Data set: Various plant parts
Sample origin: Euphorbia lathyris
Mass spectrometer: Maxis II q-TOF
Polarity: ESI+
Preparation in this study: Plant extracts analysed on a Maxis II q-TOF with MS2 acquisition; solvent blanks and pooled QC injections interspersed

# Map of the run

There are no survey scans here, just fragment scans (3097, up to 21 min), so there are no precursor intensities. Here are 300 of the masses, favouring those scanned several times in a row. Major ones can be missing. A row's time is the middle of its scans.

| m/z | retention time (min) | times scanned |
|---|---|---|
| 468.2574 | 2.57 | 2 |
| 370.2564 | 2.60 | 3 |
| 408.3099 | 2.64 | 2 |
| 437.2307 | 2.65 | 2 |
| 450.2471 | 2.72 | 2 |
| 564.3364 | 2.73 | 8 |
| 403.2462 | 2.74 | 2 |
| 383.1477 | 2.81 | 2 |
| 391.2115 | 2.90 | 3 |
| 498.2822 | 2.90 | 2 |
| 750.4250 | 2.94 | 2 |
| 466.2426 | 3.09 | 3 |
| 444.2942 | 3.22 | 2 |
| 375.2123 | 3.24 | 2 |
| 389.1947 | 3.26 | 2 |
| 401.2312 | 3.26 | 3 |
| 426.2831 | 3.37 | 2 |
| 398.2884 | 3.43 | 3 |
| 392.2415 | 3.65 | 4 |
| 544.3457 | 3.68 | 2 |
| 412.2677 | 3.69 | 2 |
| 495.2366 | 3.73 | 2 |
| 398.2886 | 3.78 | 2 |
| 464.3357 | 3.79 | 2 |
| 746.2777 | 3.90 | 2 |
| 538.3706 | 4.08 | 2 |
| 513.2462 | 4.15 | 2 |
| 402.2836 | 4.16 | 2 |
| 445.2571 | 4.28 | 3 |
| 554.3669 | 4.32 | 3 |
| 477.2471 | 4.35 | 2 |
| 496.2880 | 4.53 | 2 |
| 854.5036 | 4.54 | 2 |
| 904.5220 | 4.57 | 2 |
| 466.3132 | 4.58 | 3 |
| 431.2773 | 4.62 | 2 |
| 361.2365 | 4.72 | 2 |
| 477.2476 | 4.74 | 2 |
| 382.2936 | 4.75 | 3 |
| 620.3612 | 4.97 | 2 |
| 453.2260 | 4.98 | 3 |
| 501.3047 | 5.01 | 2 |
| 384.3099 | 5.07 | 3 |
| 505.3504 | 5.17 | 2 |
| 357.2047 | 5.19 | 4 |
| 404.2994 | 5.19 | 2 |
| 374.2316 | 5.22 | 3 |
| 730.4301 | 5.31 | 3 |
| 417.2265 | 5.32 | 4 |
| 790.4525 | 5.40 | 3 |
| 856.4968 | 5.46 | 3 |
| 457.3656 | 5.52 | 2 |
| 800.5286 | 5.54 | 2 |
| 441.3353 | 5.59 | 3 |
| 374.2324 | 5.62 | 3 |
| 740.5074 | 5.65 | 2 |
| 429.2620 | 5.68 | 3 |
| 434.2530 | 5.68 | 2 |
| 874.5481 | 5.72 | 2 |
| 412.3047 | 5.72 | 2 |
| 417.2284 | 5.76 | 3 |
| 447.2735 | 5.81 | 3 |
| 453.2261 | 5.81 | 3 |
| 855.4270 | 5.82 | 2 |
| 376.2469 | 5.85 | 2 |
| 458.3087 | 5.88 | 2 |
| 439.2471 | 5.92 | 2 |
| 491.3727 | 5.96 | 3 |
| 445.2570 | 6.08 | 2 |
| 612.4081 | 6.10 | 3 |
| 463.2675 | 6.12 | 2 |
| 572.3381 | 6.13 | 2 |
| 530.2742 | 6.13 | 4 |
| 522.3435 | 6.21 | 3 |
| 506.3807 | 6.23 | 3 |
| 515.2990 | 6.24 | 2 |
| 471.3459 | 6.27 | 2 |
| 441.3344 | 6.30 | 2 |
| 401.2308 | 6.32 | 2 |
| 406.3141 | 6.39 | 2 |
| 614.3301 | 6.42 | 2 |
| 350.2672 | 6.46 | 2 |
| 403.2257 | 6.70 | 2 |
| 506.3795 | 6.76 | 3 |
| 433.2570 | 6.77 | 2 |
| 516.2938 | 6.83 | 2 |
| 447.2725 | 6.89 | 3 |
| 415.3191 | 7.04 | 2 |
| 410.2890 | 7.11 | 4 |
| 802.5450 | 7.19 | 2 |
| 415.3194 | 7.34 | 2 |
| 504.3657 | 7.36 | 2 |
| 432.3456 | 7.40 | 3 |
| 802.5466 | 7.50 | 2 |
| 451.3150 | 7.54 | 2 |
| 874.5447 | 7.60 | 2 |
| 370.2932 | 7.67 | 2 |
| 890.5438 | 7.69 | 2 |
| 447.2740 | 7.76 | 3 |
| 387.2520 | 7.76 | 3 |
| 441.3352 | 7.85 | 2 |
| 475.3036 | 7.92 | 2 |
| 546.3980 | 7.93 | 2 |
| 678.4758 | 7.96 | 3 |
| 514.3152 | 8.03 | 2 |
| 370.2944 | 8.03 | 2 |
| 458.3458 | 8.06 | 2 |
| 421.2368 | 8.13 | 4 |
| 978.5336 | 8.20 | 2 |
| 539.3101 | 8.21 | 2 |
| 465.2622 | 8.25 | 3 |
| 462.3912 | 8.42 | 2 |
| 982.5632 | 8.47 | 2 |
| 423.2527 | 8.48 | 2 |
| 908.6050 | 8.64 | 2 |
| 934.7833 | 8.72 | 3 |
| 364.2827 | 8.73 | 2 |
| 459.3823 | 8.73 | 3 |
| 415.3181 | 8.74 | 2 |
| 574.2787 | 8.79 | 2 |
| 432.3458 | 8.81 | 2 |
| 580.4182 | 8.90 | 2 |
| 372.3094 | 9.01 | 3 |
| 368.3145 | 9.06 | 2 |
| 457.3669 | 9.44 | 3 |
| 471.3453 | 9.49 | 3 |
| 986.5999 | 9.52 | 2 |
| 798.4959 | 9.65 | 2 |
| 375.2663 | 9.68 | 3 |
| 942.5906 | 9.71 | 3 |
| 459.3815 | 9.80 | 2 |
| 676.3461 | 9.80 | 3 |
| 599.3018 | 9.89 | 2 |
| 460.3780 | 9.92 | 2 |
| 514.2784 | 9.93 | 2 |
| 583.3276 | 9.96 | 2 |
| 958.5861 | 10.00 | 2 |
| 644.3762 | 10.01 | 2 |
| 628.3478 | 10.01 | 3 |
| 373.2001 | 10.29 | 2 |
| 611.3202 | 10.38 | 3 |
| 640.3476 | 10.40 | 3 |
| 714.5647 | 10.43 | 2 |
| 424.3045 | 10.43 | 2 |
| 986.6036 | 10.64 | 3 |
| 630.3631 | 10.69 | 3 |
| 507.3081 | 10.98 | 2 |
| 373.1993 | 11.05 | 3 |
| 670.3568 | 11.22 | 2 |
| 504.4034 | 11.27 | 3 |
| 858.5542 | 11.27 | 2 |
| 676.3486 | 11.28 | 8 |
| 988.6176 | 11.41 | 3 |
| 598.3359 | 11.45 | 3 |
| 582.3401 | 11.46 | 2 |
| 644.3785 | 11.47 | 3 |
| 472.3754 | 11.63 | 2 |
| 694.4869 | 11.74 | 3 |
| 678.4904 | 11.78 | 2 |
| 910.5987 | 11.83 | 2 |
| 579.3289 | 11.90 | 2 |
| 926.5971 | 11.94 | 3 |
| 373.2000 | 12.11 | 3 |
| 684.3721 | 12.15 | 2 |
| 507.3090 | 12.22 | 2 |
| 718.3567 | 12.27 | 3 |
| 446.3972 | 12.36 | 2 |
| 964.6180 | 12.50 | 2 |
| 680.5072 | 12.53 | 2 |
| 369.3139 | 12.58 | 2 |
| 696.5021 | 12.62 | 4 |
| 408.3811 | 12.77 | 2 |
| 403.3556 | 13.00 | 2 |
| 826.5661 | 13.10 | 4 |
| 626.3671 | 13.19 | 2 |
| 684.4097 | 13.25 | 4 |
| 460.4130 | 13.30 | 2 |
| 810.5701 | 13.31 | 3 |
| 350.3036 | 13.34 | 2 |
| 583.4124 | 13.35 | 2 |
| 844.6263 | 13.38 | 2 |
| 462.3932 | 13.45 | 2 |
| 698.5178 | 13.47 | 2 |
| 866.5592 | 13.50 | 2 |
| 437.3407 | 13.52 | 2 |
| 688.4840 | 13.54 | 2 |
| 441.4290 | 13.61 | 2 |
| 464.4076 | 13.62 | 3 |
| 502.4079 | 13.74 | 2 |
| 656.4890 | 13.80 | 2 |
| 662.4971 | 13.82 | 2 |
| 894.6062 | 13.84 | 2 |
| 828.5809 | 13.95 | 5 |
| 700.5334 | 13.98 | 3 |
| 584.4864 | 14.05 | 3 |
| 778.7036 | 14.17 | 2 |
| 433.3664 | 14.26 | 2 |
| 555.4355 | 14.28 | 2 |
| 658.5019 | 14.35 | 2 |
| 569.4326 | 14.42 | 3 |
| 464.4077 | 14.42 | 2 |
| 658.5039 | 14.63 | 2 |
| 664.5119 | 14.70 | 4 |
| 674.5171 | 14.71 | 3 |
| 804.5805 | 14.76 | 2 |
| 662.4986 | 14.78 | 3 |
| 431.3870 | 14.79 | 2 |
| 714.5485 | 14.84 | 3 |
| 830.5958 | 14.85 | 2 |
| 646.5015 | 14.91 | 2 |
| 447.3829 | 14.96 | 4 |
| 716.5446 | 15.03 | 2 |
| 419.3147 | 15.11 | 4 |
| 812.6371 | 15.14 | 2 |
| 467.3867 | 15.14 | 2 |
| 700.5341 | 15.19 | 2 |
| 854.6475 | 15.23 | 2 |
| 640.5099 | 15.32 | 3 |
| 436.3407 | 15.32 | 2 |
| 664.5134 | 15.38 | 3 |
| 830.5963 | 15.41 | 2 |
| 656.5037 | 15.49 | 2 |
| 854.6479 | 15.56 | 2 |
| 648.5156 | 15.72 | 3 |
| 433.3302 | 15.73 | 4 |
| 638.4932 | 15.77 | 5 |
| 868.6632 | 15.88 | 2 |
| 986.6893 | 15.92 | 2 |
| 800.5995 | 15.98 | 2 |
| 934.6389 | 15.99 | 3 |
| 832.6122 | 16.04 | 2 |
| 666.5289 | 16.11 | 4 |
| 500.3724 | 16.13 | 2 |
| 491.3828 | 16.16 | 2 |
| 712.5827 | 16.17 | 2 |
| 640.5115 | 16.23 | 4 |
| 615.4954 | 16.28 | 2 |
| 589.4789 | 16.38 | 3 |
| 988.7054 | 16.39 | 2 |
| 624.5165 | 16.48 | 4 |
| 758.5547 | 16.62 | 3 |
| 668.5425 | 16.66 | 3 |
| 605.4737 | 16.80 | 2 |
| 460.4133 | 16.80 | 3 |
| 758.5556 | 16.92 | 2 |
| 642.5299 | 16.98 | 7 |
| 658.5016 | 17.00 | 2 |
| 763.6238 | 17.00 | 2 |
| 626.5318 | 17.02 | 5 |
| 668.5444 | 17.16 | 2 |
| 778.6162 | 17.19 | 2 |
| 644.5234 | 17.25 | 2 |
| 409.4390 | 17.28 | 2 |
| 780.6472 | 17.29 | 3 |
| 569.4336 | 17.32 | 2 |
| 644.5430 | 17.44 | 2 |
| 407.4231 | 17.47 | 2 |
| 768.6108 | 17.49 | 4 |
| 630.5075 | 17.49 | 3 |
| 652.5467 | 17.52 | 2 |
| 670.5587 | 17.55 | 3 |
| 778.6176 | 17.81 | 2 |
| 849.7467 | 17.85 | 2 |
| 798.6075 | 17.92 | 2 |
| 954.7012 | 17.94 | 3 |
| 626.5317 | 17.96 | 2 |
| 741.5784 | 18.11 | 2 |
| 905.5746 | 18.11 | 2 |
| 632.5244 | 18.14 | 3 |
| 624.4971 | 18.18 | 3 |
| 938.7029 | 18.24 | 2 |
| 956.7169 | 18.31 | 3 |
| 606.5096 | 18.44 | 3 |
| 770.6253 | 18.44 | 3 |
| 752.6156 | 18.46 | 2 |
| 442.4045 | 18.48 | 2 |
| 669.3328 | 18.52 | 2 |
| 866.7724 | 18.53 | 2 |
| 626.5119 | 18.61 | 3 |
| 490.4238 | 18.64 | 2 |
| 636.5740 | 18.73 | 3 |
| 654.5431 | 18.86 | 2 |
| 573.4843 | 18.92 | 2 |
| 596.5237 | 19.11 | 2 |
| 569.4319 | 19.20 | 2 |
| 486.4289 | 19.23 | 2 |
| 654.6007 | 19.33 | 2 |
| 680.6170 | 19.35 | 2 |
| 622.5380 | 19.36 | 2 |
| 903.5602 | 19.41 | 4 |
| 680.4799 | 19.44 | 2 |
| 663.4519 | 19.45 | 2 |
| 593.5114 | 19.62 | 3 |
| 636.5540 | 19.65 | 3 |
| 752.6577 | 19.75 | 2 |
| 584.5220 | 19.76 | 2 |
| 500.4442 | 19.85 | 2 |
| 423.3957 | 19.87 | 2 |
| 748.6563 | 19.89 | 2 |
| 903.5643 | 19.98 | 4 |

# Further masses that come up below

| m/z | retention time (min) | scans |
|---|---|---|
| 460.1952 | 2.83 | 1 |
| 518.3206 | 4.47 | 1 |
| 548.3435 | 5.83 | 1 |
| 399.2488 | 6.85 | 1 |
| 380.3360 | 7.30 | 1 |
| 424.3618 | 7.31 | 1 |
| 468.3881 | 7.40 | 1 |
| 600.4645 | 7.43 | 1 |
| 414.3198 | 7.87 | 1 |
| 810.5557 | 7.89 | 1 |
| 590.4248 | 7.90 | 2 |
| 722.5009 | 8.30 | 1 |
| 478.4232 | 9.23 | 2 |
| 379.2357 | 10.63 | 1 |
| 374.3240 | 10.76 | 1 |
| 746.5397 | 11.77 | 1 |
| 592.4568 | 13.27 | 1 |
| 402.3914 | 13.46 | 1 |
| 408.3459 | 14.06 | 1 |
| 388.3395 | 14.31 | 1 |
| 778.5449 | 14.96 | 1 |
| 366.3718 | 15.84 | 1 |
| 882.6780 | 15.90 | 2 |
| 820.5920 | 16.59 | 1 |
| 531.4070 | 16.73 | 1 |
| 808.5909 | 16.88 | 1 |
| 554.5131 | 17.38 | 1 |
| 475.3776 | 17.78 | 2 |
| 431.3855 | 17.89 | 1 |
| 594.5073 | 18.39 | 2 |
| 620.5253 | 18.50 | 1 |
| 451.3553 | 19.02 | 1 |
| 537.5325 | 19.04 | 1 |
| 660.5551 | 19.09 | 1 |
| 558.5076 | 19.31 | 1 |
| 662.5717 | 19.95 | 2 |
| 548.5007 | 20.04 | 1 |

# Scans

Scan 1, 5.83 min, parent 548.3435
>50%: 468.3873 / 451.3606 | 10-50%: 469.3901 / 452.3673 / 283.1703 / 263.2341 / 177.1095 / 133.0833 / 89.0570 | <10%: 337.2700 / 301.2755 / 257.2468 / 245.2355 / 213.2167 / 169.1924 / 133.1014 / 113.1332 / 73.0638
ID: Tentatively CCCCCCCCCCCCOCCOCCOCCOCCOCCOCCOS(=O)(=O)O or a related isomer (C24H50O10S, [M+NH4]+).

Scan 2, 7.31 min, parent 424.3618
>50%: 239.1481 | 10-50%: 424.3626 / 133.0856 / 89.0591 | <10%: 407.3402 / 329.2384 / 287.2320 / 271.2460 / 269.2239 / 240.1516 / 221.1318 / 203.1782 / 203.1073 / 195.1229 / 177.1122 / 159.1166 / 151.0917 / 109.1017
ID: Tentatively Laureth-5, CCCCCCCCCCCCOCCOCCOCCOCCOCCO or a related isomer (C22H46O6, [M+NH4]+).
Peak formulas, by exact mass: 424.3626 C22H50NO6+ precursor; 239.1481 C10H23O6+ (loss of C12H27N)

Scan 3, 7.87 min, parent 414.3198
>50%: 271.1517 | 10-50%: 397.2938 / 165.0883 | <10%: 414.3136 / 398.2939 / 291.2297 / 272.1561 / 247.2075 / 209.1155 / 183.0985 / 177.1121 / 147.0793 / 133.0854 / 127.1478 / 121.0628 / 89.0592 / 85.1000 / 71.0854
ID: Tentatively CCCCCCC(C)(C)c1ccc(OCCOCCOCCOCCO)cc1 or a related isomer (C23H40O5, [M+NH4]+).
Peak formulas, by exact mass: 397.2938 C23H41O5+ (loss of NH3); 271.1517 C14H23O5+ (loss of C9H21N); 209.1155 C12H17O3+
Structure candidates for C23H40O5 [M+NH4]+, most likely first: 0.23 CCCCCCC(C)(C)c1ccc(OCCOCCOCCOCCO)cc1; 0.77 not listed

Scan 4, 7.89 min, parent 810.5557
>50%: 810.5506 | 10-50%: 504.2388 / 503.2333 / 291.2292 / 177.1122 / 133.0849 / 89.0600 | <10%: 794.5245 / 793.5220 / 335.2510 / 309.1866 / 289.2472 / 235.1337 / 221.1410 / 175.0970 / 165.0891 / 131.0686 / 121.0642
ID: [M+NH4]+ of C41H76O14; best candidate, uncertain: CCCCCCCCCc1ccc(OCCOCCOCCOCCOCCOCCOCCOCCOCCOCCOCCOCCOCCO)cc1.
Peak formulas, by exact mass: 810.5506 C41H80NO14+ precursor; 793.5220 C41H77O14+ (loss of NH3); 503.2333 C20H39O14+; 291.2292 C19H31O2+; 221.1410 C13H19NO2+•; 177.1122 C8H17O4+; 175.0970 C11H13NO+•; 165.0891 C10H13O2+; 133.0849 C6H13O3+; 131.0686 C6H11O3+; 121.0642 C8H9O+; 89.0600 C4H9O2+
Structure candidates for C41H76O14 [M+NH4]+, most likely first: 0.51 CCCCCCCCCc1ccc(OCCOCCOCCOCCOCCOCCOCCOCCOCCOCCOCCOCCOCCO)cc1; 0.03 CCCCCCC(C)(C)c1ccc(OCCOCCOCCOCCOCCOCCOCCOCCOCCOCCOCCOCCOCCO)cc1; 0.46 not listed

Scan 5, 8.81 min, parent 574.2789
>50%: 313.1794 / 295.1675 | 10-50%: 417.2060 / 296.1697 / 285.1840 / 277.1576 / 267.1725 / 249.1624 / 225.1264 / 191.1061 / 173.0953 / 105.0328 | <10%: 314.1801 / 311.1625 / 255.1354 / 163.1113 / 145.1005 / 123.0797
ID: Tentatively Ingenol 3,20-dibenzoate, CC1=CC23C(=O)C(C=C(COC(=O)c4ccccc4)C(O)C2(O)C1OC(=O)c1ccccc1)C1C(CC3C)C1(C)C or a related isomer (C34H36O7, [M+NH4]+).
Peak formulas, by exact mass: 417.2060 C27H29O4+ (loss of C7H11NO3); 313.1794 C20H25O3+; 311.1625 C20H23O3+; 295.1675 C20H23O2+; 285.1840 C19H25O2+; 277.1576 C20H21O+; 267.1725 C19H23O+; 255.1354 C17H19O2+; 249.1624 C19H21+; 225.1264 C16H17O+; 191.1061 C12H15O2+; 173.0953 C12H13O+; 163.1113 C11H15O+; 145.1005 C11H13+; 123.0797 C8H11O+; 105.0328 C7H5O+
Structure candidates for C34H36O7 [M+NH4]+, most likely first: 0.11 Ingenol 3,20-dibenzoate, CC1=CC23C(=O)C(C=C(COC(=O)c4ccccc4)C(O)C2(O)C1OC(=O)c1ccccc1)C1C(CC3C)C1(C)C; 0.89 not listed

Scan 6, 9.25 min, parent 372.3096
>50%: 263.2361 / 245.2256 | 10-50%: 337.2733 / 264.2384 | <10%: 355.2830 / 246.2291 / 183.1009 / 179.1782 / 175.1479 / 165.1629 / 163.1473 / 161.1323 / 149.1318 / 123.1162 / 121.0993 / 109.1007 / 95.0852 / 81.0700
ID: Lipid MG 18:2 (C21H38O4, [M+NH4]+); chains and positions are not fixed.
Peak formulas, by exact mass: 355.2830 C21H39O4+ (loss of NH3); 337.2733 C21H37O3+ (loss of H2O + NH3); 263.2361 C18H31O+; 245.2256 C18H29+; 183.1009 C10H15O3+; 179.1782 C13H23+ (loss of C8H19NO4); 175.1479 C13H19+; 165.1629 C12H21+; 163.1473 C12H19+; 123.1162 C9H15+; 109.1007 C8H13+; 95.0852 C7H11+; 81.0700 C6H9+

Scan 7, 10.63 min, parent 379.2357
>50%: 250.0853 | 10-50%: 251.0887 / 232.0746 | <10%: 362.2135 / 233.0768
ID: [M+NH4]+ of C24H27NO2; best candidate, uncertain: Octocrylene, CCCCC(CC)COC(=O)C(C#N)=C(c1ccccc1)c1ccccc1. Class: Benzene and substituted derivatives.
Peak formulas, by exact mass: 250.0853 C16H12NO2+ (loss of C8H19N)
Structure candidates for C24H27NO2 [M+NH4]+, most likely first: 0.64 Octocrylene, CCCCC(CC)COC(=O)C(C#N)=C(c1ccccc1)c1ccccc1; 0.36 not listed

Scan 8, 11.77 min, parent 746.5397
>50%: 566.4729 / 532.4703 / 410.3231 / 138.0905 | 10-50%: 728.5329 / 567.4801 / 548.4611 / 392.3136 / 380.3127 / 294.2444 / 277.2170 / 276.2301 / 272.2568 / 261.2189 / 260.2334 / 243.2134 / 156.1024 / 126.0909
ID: A weak lead: HexCer 34:2;O5, C40H75NO11, [M+H]+.
Peak formulas, by exact mass: 566.4729 C34H64NO5+ (loss of C6H12O6); 532.4703 C34H62NO3+; 410.3231 C24H44NO4+; 392.3136 C24H42NO3+; 380.3127 C23H42NO3+; 276.2301 C18H30NO+; 272.2568 C16H34NO2+; 261.2189 C18H29O+; 138.0905 C8H12NO+; 126.0909 C7H12NO+

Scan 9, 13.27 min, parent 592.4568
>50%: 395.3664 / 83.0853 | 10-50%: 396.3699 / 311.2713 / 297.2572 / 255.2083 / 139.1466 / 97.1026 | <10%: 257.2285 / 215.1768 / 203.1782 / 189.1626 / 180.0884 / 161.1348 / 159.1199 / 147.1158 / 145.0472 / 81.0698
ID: [M+NH4]+ of C35H58O6; probably Stigmasterol glucoside, CCC(C=CC(C)C1CCC2C3CC=C4CC(OC5OC(CO)C(O)C(O)C5O)CCC4(C)C3CCC12C)C(C)C or a near isomer.
Peak formulas, by exact mass: 395.3664 C29H47+ (loss of C6H15NO6); 311.2713 C23H35+; 297.2572 C22H33+; 255.2083 C19H27+; 215.1768 C16H23+; 203.1782 C15H23+; 189.1626 C14H21+; 147.1158 C11H15+; 139.1466 C10H19+; 83.0853 C6H11+; 81.0698 C6H9+

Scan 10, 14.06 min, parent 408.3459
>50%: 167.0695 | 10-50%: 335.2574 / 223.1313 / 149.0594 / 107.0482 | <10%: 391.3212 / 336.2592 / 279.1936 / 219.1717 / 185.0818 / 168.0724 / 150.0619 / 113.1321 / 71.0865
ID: [M+NH4]+ of C25H42O3; probably Octyl-3,5-di-tert-butyl-4-hydroxyhydrocinnamate, CCCCCCCCOC(=O)CCc1cc(C(C)(C)C)c(O)c(C(C)(C)C)c1 or a near isomer.
Peak formulas, by exact mass: 335.2574 C21H35O3+ (loss of C4H11N); 279.1936 C17H27O3+ (loss of C8H19N); 223.1313 C13H19O3+ (loss of C12H27N); 167.0695 C9H11O3+; 149.0594 C9H9O2+; 113.1321 C8H17+; 107.0482 C7H7O+
Structure candidates for C25H42O3 [M+NH4]+, most likely first: 0.21 Octyl-3,5-di-tert-butyl-4-hydroxyhydrocinnamate, CCCCCCCCOC(=O)CCc1cc(C(C)(C)C)c(O)c(C(C)(C)C)c1; 0.09 2-ethylhexyl 3-(3,5-ditert-butyl-4-hydroxyphenyl)propanoate, CCCCC(CC)COC(=O)CCc1cc(C(C)(C)C)c(O)c(C(C)(C)C)c1; 0.03 CC(C)CCCCCOC(=O)CCc1cc(C(C)(C)C)c(O)c(C(C)(C)C)c1; 0.67 not listed

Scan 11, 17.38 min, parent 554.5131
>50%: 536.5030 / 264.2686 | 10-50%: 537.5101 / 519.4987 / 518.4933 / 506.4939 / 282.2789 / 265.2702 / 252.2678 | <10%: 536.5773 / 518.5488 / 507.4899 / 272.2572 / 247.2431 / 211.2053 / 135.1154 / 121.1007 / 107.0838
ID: A weak lead: Cer 34:1;O3, C34H67NO4, [M+H]+.
Peak formulas, by exact mass: 536.5030 C34H66NO3+ (loss of H2O); 518.4933 C34H64NO2+ (loss of 2 H2O); 282.2789 C18H36NO+; 272.2572 C16H34NO2+; 264.2686 C18H34N+; 252.2678 C17H34N+

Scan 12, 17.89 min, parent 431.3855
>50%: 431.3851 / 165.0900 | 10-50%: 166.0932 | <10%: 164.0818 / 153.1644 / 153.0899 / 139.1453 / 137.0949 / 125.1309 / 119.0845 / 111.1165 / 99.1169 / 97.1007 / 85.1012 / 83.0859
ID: C29H50O2, seen as [M+H]+. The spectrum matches alpha-Tocopherol, Cc1c(C)c2c(c(C)c1O)CCC(C)(CCCC(C)CCCC(C)CCCC(C)C)O2 (MSI level 2). Chain, branch and double-bond positions are not determined.
Peak formulas, by exact mass: 431.3851 C29H51O2+ precursor; 165.0900 C10H13O2+; 125.1309 C9H17+; 111.1165 C8H15+; 97.1007 C7H13+; 83.0859 C6H11+

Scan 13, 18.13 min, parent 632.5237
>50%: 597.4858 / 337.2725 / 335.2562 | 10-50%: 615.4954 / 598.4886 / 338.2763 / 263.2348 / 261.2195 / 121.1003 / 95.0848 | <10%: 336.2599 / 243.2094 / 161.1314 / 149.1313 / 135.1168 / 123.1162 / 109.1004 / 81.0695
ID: Level 3: DG 18:2_18:3 | C39H66O5 | [M+NH4]+. Double-bond positions are not determined.
Peak formulas, by exact mass: 615.4954 C39H67O5+ (loss of NH3); 597.4858 C39H65O4+ (loss of H2O + NH3); 337.2725 C21H37O3+; 335.2562 C21H35O3+; 263.2348 C18H31O+; 261.2195 C18H29O+; 243.2094 C18H27+; 135.1168 C10H15+; 123.1162 C9H15+; 109.1004 C8H13+; 95.0848 C7H11+; 81.0695 C6H9+

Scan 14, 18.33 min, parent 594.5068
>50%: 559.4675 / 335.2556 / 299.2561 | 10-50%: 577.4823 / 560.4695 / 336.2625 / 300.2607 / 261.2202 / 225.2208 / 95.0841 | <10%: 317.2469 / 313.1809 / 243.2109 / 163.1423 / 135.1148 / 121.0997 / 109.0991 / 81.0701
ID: DG 15:0_18:3, C36H64O5, [M+NH4]+; diacylglycerol by its class-specific fragments.
Peak formulas, by exact mass: 577.4823 C36H65O5+ (loss of NH3); 559.4675 C36H63O4+ (loss of H2O + NH3); 336.2625 C21H36O3+•; 335.2556 C21H35O3+; 317.2469 C21H33O2+; 299.2561 C18H35O3+; 261.2202 C18H29O+; 243.2109 C18H27+; 225.2208 C15H29O+; 95.0841 C7H11+; 81.0701 C6H9+

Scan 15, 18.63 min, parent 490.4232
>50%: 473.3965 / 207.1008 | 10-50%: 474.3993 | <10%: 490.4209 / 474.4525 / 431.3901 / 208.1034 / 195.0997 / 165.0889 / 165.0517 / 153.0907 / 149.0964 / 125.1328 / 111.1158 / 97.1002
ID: [M+NH4]+ of C31H52O3; probably alpha-TOCHOPHERYL ACETATE, CC(=O)Oc1c(C)c(C)c2c(c1C)CCC(C)(CCCC(C)CCCC(C)CCCC(C)C)O2 or a near isomer.
Peak formulas, by exact mass: 490.4209 C31H56NO3+ precursor; 473.3965 C31H53O3+ (loss of NH3); 207.1008 C12H15O3+

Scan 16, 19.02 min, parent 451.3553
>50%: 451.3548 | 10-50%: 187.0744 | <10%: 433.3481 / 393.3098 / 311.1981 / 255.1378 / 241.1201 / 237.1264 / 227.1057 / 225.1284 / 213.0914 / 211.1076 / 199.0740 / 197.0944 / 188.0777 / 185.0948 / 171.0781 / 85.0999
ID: Tentatively Phylloquinone, CC(=CCC1=C(C)C(=O)c2ccccc2C1=O)CCCC(C)CCCC(C)CCCC(C)C or a related isomer (C31H46O2, [M+H]+).
Peak formulas, by exact mass: 451.3548 C31H47O2+ precursor; 311.1981 C21H27O2+ (loss of C10H20); 255.1378 C17H19O2+ (loss of C14H28); 241.1201 C16H17O2+; 237.1264 C17H17O+; 227.1057 C15H15O2+; 199.0740 C13H11O2+; 197.0944 C14H13O+; 187.0744 C12H11O2+; 185.0948 C13H13O+; 85.0999 C6H13+
Structure candidates, most likely first: 0.23 Phylloquinone, CC(=CCC1=C(C)C(=O)c2ccccc2C1=O)CCCC(C)CCCC(C)CCCC(C)C as [M+H]+; 0.12 Cc1c2c(c3ccccc3c1O)OC(C)(CCCC(C)CCCC(C)CCCC(C)C)C=C2 as [M+H]+; 0.04 2-Hydroxy-vitamin K, CC(=CCC1C(=O)c2ccccc2C(=O)C1(C)O)CCCC(C)CCCC(C)CCCC(C)C as [M+H-H2O]+; 0.03 3-hydroxy-2-methyl-3-phytyl-2,3-dihydro-1,4-naphthoquinone, CC(=CCC1(O)C(=O)c2ccccc2C(=O)C1C)CCCC(C)CCCC(C)CCCC(C)C as [M+H-H2O]+; 0.58 not listed

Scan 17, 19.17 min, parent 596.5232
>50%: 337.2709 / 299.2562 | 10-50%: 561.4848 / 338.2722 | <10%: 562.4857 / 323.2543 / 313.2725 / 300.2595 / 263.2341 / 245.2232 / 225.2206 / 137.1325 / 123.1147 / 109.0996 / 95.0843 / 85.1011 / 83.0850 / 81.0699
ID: Fragments are those of a diacylglycerol. Mass fits DG 15:0_18:2, C36H66O5, as [M+NH4]+. Double-bond positions are not determined.
Peak formulas, by exact mass: 561.4848 C36H65O4+ (loss of H2O + NH3); 337.2709 C21H37O3+; 323.2543 C20H35O3+; 313.2725 C19H37O3+; 299.2562 C18H35O3+; 263.2341 C18H31O+; 225.2206 C15H29O+

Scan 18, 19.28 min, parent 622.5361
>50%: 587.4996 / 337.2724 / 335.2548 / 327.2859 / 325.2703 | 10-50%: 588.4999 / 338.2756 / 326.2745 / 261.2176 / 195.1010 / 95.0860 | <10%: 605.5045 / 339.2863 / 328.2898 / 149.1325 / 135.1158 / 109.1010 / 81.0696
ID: Level 3: DG 35:3 | C38H68O5 | [M+NH4]+.
Peak formulas, by exact mass: 587.4996 C38H67O4+ (loss of H2O + NH3); 339.2863 C21H39O3+; 337.2724 C21H37O3+; 335.2548 C21H35O3+; 327.2859 C20H39O3+; 325.2703 C20H37O3+; 195.1010 C11H15O3+; 135.1158 C10H15+; 109.1010 C8H13+; 95.0860 C7H11+; 81.0696 C6H9+

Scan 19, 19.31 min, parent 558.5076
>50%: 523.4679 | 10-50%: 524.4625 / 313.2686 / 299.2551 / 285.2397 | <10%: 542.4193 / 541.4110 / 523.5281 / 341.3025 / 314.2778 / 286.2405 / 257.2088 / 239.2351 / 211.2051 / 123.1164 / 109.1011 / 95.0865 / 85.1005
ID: Lipid: DG 30:0 (C33H64O5, [M+NH4]+).
Peak formulas, by exact mass: 524.4625 C32H62NO4+; 523.4679 C33H63O4+ (loss of H2O + NH3); 299.2551 C18H35O3+; 285.2397 C17H33O3+; 109.1011 C8H13+

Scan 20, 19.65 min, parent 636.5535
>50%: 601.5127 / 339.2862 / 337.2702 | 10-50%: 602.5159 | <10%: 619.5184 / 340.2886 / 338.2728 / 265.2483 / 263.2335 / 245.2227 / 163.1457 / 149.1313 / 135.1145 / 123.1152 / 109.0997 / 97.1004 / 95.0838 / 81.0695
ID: [M+NH4]+ of DG 18:1_18:2, C39H70O5 (rule-based lipid annotation). Chain lengths come from the fragments; sn-positions and double-bond positions are open.
Peak formulas, by exact mass: 601.5127 C39H69O4+ (loss of H2O + NH3); 339.2862 C21H39O3+; 337.2702 C21H37O3+; 109.0997 C8H13+

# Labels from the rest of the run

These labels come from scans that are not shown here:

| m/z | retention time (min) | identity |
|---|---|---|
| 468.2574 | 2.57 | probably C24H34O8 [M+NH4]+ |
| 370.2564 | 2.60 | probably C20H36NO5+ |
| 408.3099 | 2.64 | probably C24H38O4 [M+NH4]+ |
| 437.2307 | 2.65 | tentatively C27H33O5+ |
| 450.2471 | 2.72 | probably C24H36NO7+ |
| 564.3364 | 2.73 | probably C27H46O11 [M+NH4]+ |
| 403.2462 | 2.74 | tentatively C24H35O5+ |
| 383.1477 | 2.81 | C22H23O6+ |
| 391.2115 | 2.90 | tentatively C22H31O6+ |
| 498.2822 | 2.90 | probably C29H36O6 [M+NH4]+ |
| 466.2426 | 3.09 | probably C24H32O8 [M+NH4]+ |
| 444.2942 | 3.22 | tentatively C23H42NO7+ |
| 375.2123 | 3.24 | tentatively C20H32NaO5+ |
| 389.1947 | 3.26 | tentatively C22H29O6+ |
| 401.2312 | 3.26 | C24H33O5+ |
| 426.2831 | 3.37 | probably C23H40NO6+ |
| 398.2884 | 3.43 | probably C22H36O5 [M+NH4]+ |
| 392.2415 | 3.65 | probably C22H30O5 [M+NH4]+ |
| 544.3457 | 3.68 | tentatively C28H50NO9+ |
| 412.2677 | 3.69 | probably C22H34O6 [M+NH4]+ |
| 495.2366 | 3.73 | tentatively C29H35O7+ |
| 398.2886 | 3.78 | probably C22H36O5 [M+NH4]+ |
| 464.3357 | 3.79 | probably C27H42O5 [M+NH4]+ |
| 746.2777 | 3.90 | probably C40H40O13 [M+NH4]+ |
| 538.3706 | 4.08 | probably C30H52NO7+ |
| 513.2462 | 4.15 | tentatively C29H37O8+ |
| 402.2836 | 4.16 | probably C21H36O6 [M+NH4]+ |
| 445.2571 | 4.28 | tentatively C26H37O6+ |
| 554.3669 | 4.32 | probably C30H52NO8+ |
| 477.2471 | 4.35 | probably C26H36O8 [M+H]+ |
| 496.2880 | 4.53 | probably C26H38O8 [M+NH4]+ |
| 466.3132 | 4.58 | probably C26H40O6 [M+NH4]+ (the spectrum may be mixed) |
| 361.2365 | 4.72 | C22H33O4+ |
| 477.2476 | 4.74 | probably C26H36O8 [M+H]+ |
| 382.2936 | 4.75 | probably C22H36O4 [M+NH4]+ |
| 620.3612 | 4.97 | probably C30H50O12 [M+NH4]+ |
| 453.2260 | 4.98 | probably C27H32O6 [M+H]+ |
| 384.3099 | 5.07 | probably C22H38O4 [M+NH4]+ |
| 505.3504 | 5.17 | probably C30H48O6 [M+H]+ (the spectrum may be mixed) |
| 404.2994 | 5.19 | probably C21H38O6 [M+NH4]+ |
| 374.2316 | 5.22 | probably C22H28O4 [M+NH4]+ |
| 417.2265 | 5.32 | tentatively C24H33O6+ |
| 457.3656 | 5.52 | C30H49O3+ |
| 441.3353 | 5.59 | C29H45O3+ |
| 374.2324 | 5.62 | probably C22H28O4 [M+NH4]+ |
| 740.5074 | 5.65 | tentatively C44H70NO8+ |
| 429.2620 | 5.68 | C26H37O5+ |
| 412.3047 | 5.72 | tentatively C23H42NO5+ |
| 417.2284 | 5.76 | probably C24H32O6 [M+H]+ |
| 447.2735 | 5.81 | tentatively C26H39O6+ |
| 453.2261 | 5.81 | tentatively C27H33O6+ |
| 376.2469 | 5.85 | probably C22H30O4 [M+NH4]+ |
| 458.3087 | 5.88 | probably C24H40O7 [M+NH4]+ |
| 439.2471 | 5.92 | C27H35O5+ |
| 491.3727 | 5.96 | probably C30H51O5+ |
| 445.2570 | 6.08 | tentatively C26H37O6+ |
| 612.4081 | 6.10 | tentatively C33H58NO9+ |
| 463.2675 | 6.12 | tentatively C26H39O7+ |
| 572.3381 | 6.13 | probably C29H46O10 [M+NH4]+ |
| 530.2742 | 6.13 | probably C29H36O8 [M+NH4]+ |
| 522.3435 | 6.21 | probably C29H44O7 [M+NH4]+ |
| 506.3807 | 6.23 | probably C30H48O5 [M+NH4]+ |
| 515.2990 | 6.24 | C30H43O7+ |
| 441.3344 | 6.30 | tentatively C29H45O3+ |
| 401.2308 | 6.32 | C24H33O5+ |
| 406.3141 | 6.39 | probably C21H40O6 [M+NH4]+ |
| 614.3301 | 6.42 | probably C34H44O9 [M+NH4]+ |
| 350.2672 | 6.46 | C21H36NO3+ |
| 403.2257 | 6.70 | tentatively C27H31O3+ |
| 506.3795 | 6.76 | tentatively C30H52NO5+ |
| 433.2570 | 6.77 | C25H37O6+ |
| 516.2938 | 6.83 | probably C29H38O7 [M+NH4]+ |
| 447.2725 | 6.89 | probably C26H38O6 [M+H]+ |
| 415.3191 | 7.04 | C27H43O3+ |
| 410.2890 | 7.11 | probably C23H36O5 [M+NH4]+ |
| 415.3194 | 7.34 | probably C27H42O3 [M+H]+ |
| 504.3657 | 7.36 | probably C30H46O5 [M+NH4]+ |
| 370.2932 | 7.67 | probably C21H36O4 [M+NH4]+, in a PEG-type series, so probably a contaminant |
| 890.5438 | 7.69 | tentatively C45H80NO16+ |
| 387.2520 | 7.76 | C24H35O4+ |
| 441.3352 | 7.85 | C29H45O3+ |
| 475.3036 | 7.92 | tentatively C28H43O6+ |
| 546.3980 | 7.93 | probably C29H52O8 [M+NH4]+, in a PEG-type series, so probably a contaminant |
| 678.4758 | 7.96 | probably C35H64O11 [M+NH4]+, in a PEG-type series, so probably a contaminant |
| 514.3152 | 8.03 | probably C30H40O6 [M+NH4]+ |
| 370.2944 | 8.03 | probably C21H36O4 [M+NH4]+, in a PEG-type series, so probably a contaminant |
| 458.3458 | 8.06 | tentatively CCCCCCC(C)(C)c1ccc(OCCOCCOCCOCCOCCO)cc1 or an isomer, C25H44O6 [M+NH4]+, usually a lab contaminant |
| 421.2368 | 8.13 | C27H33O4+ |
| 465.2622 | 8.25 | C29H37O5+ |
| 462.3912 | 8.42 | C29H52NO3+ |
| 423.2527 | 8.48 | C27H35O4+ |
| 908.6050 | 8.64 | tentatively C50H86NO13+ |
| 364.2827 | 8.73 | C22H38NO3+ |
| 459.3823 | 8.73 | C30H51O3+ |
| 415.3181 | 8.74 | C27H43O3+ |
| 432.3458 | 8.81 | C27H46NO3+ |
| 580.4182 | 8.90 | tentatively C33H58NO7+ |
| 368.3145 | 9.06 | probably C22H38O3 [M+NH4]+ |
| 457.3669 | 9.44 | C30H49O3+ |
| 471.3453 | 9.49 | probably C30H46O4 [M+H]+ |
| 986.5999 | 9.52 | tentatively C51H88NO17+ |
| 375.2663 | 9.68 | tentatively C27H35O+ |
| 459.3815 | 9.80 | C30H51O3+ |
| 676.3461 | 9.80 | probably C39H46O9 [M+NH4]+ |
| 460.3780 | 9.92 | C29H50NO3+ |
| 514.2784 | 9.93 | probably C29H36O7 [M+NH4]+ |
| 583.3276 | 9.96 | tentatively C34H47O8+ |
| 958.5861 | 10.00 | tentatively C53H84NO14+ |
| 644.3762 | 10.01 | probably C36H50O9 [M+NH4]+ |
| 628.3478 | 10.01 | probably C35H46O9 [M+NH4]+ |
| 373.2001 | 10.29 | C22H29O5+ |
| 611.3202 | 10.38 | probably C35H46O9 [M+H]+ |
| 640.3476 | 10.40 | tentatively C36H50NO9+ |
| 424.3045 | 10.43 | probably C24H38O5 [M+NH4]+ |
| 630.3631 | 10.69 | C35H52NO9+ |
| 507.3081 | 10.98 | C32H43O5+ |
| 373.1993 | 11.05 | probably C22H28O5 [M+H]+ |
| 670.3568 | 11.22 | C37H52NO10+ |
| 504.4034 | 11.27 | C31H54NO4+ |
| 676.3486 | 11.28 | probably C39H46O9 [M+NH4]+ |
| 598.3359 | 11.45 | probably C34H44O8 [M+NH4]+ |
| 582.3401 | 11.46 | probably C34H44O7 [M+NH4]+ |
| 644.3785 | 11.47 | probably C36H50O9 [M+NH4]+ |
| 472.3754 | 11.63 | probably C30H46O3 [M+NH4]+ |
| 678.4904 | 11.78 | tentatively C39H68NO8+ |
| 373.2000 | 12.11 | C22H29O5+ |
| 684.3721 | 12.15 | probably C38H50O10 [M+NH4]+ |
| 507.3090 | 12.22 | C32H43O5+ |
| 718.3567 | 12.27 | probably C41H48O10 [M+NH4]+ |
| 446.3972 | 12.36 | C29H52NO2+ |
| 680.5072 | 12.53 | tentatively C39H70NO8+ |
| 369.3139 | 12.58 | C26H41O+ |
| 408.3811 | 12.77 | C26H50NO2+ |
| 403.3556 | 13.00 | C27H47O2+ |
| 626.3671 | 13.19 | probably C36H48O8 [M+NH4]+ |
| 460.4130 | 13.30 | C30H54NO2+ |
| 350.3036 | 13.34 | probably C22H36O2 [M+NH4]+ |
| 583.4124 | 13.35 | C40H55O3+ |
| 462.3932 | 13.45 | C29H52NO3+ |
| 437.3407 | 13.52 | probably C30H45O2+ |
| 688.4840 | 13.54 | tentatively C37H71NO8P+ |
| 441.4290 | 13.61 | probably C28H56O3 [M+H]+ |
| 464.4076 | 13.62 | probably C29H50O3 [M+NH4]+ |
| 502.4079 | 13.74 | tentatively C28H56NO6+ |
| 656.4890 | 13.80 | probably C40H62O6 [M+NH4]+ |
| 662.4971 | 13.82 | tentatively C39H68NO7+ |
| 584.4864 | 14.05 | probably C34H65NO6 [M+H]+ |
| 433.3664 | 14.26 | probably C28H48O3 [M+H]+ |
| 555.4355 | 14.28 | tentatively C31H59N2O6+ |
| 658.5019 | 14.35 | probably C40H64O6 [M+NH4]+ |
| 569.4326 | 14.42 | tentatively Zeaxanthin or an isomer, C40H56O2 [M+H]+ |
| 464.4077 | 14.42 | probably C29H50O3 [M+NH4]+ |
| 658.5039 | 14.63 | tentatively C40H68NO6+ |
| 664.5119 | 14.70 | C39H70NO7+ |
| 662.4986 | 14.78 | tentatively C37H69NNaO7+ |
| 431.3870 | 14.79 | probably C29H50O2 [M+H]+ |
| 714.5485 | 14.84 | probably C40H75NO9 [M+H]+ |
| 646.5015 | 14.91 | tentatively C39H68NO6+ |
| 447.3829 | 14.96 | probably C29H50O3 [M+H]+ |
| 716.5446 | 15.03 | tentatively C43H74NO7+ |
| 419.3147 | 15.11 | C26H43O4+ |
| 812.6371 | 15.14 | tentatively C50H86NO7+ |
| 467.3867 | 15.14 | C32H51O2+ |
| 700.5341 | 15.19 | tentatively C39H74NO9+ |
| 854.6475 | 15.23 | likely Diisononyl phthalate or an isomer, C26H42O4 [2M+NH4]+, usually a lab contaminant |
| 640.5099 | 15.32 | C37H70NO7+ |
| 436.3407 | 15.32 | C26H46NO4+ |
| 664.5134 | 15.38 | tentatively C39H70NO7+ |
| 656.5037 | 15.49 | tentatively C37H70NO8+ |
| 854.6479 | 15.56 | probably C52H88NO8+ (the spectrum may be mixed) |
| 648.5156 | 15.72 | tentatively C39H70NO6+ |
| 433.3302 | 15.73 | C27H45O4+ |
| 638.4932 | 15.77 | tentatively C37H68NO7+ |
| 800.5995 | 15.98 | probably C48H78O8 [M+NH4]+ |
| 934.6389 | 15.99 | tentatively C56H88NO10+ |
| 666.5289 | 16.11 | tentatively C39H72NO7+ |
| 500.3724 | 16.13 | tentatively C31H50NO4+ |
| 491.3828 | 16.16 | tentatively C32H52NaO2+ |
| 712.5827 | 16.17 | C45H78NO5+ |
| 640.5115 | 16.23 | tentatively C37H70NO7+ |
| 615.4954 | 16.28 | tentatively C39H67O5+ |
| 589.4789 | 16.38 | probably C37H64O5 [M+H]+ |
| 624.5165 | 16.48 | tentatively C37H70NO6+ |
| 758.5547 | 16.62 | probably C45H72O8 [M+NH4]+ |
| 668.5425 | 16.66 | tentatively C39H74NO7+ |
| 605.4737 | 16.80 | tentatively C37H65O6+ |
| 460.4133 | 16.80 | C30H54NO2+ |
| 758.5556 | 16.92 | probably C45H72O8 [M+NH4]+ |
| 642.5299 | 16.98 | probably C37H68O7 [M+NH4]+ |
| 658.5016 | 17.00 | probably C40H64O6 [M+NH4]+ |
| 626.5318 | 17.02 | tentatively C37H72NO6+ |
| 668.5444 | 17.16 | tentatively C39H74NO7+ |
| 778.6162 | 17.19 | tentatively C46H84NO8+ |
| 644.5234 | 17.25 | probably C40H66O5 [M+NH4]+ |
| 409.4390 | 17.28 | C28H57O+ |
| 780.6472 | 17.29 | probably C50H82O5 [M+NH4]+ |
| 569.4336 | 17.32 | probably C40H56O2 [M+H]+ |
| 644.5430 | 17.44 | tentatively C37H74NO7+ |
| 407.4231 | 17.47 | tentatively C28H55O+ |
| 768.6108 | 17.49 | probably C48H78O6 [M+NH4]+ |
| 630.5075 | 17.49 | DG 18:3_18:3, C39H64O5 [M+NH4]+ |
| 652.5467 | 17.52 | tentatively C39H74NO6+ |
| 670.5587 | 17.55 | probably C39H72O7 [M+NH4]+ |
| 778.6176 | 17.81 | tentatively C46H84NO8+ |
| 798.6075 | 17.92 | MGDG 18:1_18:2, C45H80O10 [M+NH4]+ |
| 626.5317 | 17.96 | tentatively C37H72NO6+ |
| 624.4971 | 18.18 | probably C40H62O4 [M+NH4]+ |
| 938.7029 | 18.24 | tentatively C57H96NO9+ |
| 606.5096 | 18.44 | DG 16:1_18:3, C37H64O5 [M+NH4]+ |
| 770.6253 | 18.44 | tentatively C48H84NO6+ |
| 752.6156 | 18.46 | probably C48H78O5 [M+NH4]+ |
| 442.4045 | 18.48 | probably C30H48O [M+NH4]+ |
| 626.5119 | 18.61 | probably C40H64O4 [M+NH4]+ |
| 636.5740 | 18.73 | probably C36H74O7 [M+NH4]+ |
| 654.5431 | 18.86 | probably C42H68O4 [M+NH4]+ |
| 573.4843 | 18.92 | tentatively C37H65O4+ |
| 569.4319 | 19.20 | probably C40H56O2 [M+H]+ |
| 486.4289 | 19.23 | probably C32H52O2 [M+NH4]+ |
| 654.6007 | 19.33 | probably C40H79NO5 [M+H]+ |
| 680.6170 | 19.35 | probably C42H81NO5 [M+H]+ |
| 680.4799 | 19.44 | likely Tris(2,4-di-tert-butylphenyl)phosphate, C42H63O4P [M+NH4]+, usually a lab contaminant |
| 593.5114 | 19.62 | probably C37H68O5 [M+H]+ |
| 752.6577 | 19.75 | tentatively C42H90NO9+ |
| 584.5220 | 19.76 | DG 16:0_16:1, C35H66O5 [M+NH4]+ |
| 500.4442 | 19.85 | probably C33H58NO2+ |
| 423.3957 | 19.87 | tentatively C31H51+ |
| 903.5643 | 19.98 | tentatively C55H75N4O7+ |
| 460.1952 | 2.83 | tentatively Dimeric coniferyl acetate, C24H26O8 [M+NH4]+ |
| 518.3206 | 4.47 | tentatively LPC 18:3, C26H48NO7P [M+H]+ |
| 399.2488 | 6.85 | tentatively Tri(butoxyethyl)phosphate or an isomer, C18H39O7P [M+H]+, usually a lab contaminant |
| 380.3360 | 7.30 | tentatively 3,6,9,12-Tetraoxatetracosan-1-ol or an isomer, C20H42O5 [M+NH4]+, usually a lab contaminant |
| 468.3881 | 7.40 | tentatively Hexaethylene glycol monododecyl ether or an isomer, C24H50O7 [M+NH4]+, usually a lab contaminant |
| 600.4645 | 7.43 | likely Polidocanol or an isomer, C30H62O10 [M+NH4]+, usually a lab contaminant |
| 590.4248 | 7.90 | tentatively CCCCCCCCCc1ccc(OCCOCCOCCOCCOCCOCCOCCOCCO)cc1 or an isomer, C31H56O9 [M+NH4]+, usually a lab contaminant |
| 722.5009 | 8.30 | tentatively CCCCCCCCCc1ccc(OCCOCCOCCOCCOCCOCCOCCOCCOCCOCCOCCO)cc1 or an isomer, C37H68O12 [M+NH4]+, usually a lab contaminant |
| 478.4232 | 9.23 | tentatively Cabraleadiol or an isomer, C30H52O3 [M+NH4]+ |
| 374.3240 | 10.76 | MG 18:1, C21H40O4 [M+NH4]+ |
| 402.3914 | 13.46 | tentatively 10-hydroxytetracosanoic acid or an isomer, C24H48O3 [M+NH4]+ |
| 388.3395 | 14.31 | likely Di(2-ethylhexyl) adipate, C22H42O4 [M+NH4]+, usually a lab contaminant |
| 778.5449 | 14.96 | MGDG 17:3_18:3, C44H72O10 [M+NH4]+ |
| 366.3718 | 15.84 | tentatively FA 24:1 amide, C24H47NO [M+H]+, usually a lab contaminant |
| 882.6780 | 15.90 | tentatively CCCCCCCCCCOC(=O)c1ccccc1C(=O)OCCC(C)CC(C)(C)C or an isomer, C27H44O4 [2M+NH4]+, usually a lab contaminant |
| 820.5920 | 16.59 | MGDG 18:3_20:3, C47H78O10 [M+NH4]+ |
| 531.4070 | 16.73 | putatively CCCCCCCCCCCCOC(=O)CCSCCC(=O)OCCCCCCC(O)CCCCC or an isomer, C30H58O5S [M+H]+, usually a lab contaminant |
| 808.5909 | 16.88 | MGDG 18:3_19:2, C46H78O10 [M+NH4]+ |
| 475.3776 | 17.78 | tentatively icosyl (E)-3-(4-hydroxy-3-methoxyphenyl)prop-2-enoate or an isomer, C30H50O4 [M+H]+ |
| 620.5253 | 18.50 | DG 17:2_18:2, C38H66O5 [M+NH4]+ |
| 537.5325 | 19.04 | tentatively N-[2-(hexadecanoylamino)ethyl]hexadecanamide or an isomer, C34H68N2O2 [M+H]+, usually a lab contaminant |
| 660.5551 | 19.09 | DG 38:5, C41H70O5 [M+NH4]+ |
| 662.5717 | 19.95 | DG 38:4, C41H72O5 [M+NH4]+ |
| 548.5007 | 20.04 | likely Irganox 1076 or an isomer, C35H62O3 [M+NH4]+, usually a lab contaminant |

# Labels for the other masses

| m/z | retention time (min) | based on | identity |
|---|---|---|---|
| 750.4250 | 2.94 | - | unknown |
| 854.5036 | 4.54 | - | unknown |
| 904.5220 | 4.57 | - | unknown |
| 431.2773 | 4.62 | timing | probably [M+H-H2O]+ of the molecule that gives 466.3132 (C26H40O6) |
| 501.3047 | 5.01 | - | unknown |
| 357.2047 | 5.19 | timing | probably [M+H]+ of the molecule that gives 374.2316 (C22H28O4) |
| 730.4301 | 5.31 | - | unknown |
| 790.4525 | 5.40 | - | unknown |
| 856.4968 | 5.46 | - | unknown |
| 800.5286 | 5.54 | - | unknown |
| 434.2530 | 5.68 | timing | probably [M+NH4]+ of the molecule that gives 417.2284 (C24H32O6) |
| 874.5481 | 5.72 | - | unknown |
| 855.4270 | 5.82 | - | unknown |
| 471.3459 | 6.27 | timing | probably [M+H-H2O]+ of the molecule that gives 506.3807 (C30H48O5) |
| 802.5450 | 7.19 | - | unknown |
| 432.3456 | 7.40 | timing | probably [M+NH4]+ of the molecule that gives 415.3194 (C27H42O3) |
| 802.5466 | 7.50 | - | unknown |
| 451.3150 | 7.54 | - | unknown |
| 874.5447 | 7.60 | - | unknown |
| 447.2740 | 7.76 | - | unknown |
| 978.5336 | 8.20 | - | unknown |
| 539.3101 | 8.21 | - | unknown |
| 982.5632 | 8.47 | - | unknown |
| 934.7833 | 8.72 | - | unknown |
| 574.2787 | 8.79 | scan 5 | tentatively Ingenol 3,20-dibenzoate or an isomer, C34H36O7 [M+NH4]+ |
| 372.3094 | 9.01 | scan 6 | MG 18:2, C21H38O4 [M+NH4]+ |
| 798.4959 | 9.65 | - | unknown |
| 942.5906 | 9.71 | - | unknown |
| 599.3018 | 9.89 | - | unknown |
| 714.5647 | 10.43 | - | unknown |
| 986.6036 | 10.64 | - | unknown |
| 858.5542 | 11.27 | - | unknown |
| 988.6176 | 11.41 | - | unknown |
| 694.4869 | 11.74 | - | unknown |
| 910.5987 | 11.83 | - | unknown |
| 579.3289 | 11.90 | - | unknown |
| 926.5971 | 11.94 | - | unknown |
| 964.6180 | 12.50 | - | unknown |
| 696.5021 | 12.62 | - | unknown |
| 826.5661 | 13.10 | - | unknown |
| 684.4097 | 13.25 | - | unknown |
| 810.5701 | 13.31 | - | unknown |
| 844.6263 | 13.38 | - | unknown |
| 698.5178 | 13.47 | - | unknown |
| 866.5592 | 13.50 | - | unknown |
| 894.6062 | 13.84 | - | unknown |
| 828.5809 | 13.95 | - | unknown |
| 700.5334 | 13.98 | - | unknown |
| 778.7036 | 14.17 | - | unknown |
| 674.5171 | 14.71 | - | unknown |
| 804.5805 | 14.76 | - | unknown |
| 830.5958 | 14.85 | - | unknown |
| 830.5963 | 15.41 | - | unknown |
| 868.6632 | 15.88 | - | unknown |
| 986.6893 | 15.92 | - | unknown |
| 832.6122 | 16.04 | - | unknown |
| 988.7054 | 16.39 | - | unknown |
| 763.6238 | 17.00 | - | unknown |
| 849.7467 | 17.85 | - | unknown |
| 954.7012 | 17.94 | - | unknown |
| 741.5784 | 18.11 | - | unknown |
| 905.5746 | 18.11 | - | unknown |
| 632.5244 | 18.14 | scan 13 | DG 18:2_18:3, C39H66O5 [M+NH4]+ |
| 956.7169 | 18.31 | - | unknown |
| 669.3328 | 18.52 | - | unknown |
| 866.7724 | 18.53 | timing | probably [2M+NH4]+ of the molecule that gives 442.4045 (C30H48O) |
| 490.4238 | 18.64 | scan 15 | likely alpha-TOCHOPHERYL ACETATE or an isomer, C31H52O3 [M+NH4]+ |
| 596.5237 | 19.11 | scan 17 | DG 15:0_18:2, C36H66O5 [M+NH4]+ |
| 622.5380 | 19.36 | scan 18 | DG 35:3, C38H68O5 [M+NH4]+ |
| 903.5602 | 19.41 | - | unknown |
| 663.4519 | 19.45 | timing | probably [M+H]+ of the molecule that gives 680.4799 (likely Tris(2,4-di-tert-butylphenyl)phosphate), usually a lab contaminant |
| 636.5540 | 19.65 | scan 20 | DG 18:1_18:2, C39H70O5 [M+NH4]+ |
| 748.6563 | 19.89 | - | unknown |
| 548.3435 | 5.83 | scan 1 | tentatively CCCCCCCCCCCCOCCOCCOCCOCCOCCOCCOS(=O)(=O)O or an isomer, C24H50O10S [M+NH4]+, usually a lab contaminant |
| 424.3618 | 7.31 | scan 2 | tentatively Laureth-5 or an isomer, C22H46O6 [M+NH4]+, usually a lab contaminant |
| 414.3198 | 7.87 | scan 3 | tentatively CCCCCCC(C)(C)c1ccc(OCCOCCOCCOCCO)cc1 or an isomer, C23H40O5 [M+NH4]+, usually a lab contaminant |
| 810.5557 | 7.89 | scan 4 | tentatively CCCCCCCCCc1ccc(OCCOCCOCCOCCOCCOCCOCCOCCOCCOCCOCCOCCOCCO)cc1, C41H76O14 [M+NH4]+, usually a lab contaminant |
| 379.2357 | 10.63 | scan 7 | tentatively Octocrylene, C24H27NO2 [M+NH4]+, usually a lab contaminant |
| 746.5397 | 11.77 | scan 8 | tentatively HexCer 34:2;O5, C40H75NO11 [M+H]+ |
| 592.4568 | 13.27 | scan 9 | likely Stigmasterol glucoside or an isomer, C35H58O6 [M+NH4]+ |
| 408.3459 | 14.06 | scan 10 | likely Octyl-3,5-di-tert-butyl-4-hydroxyhydrocinnamate or an isomer, C25H42O3 [M+NH4]+, usually a lab contaminant |
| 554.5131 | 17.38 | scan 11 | tentatively Cer 34:1;O3, C34H67NO4 [M+H]+ |
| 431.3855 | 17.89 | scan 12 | putatively alpha-Tocopherol or an isomer, C29H50O2 [M+H]+ |
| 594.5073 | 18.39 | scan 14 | DG 15:0_18:3, C36H64O5 [M+NH4]+ |
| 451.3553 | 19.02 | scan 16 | tentatively Phylloquinone or an isomer, C31H46O2 [M+H]+ |
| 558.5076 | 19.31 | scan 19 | DG 30:0, C33H64O5 [M+NH4]+ |

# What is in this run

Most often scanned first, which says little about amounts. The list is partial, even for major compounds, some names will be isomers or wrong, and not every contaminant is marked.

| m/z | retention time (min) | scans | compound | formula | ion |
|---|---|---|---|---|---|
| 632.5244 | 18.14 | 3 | DG 18:2_18:3 | C39H66O5 | [M+NH4]+ |
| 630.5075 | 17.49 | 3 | DG 18:3_18:3 | C39H64O5 | [M+NH4]+ |
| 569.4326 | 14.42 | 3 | tentatively Zeaxanthin or an isomer | C40H56O2 | [M+H]+ |
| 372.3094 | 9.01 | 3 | MG 18:2 | C21H38O4 | [M+NH4]+ |
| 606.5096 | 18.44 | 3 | DG 16:1_18:3 | C37H64O5 | [M+NH4]+ |
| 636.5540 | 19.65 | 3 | DG 18:1_18:2 | C39H70O5 | [M+NH4]+ |
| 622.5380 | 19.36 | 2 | DG 35:3 | C38H68O5 | [M+NH4]+ |
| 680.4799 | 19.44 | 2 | likely Tris(2,4-di-tert-butylphenyl)phosphate, usually a lab contaminant | C42H63O4P | [M+NH4]+ |
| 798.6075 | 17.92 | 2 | MGDG 18:1_18:2 | C45H80O10 | [M+NH4]+ |
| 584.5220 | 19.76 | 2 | DG 16:0_16:1 | C35H66O5 | [M+NH4]+ |
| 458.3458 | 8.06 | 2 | tentatively CCCCCCC(C)(C)c1ccc(OCCOCCOCCOCCOCCO)cc1 or an isomer, usually a lab contaminant | C25H44O6 | [M+NH4]+ |
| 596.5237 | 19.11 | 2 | DG 15:0_18:2 | C36H66O5 | [M+NH4]+ |
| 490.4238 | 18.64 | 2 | likely alpha-TOCHOPHERYL ACETATE or an isomer | C31H52O3 | [M+NH4]+ |
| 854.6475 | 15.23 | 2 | likely Diisononyl phthalate or an isomer, usually a lab contaminant | C26H42O4 | [2M+NH4]+ |
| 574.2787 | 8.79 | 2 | tentatively Ingenol 3,20-dibenzoate or an isomer | C34H36O7 | [M+NH4]+ |
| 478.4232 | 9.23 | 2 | tentatively Cabraleadiol or an isomer | C30H52O3 | [M+NH4]+ |
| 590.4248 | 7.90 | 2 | tentatively CCCCCCCCCc1ccc(OCCOCCOCCOCCOCCOCCOCCOCCO)cc1 or an isomer, usually a lab contaminant | C31H56O9 | [M+NH4]+ |
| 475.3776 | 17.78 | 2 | tentatively icosyl (E)-3-(4-hydroxy-3-methoxyphenyl)prop-2-enoate or an isomer | C30H50O4 | [M+H]+ |
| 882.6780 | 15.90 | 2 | tentatively CCCCCCCCCCOC(=O)c1ccccc1C(=O)OCCC(C)CC(C)(C)C or an isomer, usually a lab contaminant | C27H44O4 | [2M+NH4]+ |
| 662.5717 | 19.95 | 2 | DG 38:4 | C41H72O5 | [M+NH4]+ |
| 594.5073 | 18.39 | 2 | DG 15:0_18:3 | C36H64O5 | [M+NH4]+ |
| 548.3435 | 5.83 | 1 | tentatively CCCCCCCCCCCCOCCOCCOCCOCCOCCOCCOS(=O)(=O)O or an isomer, usually a lab contaminant | C24H50O10S | [M+NH4]+ |
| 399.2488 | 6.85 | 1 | tentatively Tri(butoxyethyl)phosphate or an isomer, usually a lab contaminant | C18H39O7P | [M+H]+ |
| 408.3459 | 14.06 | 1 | likely Octyl-3,5-di-tert-butyl-4-hydroxyhydrocinnamate or an isomer, usually a lab contaminant | C25H42O3 | [M+NH4]+ |
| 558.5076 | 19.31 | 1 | DG 30:0 | C33H64O5 | [M+NH4]+ |
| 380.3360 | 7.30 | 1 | tentatively 3,6,9,12-Tetraoxatetracosan-1-ol or an isomer, usually a lab contaminant | C20H42O5 | [M+NH4]+ |
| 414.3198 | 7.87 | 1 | tentatively CCCCCCC(C)(C)c1ccc(OCCOCCOCCOCCO)cc1 or an isomer, usually a lab contaminant | C23H40O5 | [M+NH4]+ |
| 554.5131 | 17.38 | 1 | tentatively Cer 34:1;O3 | C34H67NO4 | [M+H]+ |
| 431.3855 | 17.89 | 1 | putatively alpha-Tocopherol or an isomer | C29H50O2 | [M+H]+ |
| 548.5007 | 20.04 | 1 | likely Irganox 1076 or an isomer, usually a lab contaminant | C35H62O3 | [M+NH4]+ |
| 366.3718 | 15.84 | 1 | tentatively FA 24:1 amide, usually a lab contaminant | C24H47NO | [M+H]+ |
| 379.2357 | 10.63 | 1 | tentatively Octocrylene, usually a lab contaminant | C24H27NO2 | [M+NH4]+ |
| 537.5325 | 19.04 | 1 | tentatively N-[2-(hexadecanoylamino)ethyl]hexadecanamide or an isomer, usually a lab contaminant | C34H68N2O2 | [M+H]+ |
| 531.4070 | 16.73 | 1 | putatively CCCCCCCCCCCCOC(=O)CCSCCC(=O)OCCCCCCC(O)CCCCC or an isomer, usually a lab contaminant | C30H58O5S | [M+H]+ |
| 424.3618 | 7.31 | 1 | tentatively Laureth-5 or an isomer, usually a lab contaminant | C22H46O6 | [M+NH4]+ |
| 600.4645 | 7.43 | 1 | likely Polidocanol or an isomer, usually a lab contaminant | C30H62O10 | [M+NH4]+ |
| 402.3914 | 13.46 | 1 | tentatively 10-hydroxytetracosanoic acid or an isomer | C24H48O3 | [M+NH4]+ |
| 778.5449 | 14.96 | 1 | MGDG 17:3_18:3 | C44H72O10 | [M+NH4]+ |
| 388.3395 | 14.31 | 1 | likely Di(2-ethylhexyl) adipate, usually a lab contaminant | C22H42O4 | [M+NH4]+ |
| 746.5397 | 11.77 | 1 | tentatively HexCer 34:2;O5 | C40H75NO11 | [M+H]+ |
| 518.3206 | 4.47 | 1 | tentatively LPC 18:3 | C26H48NO7P | [M+H]+ |
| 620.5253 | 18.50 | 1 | DG 17:2_18:2 | C38H66O5 | [M+NH4]+ |
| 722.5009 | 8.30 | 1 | tentatively CCCCCCCCCc1ccc(OCCOCCOCCOCCOCCOCCOCCOCCOCCOCCOCCO)cc1 or an isomer, usually a lab contaminant | C37H68O12 | [M+NH4]+ |
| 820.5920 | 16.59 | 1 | MGDG 18:3_20:3 | C47H78O10 | [M+NH4]+ |
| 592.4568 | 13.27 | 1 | likely Stigmasterol glucoside or an isomer | C35H58O6 | [M+NH4]+ |
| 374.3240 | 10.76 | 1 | MG 18:1 | C21H40O4 | [M+NH4]+ |
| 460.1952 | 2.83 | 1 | tentatively Dimeric coniferyl acetate | C24H26O8 | [M+NH4]+ |
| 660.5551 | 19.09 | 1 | DG 38:5 | C41H70O5 | [M+NH4]+ |
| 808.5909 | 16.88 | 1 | MGDG 18:3_19:2 | C46H78O10 | [M+NH4]+ |
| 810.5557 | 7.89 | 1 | tentatively CCCCCCCCCc1ccc(OCCOCCOCCOCCOCCOCCOCCOCCOCCOCCOCCOCCOCCO)cc1, usually a lab contaminant | C41H76O14 | [M+NH4]+ |
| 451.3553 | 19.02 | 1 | tentatively Phylloquinone or an isomer | C31H46O2 | [M+H]+ |
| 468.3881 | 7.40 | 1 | tentatively Hexaethylene glycol monododecyl ether or an isomer, usually a lab contaminant | C24H50O7 | [M+NH4]+ |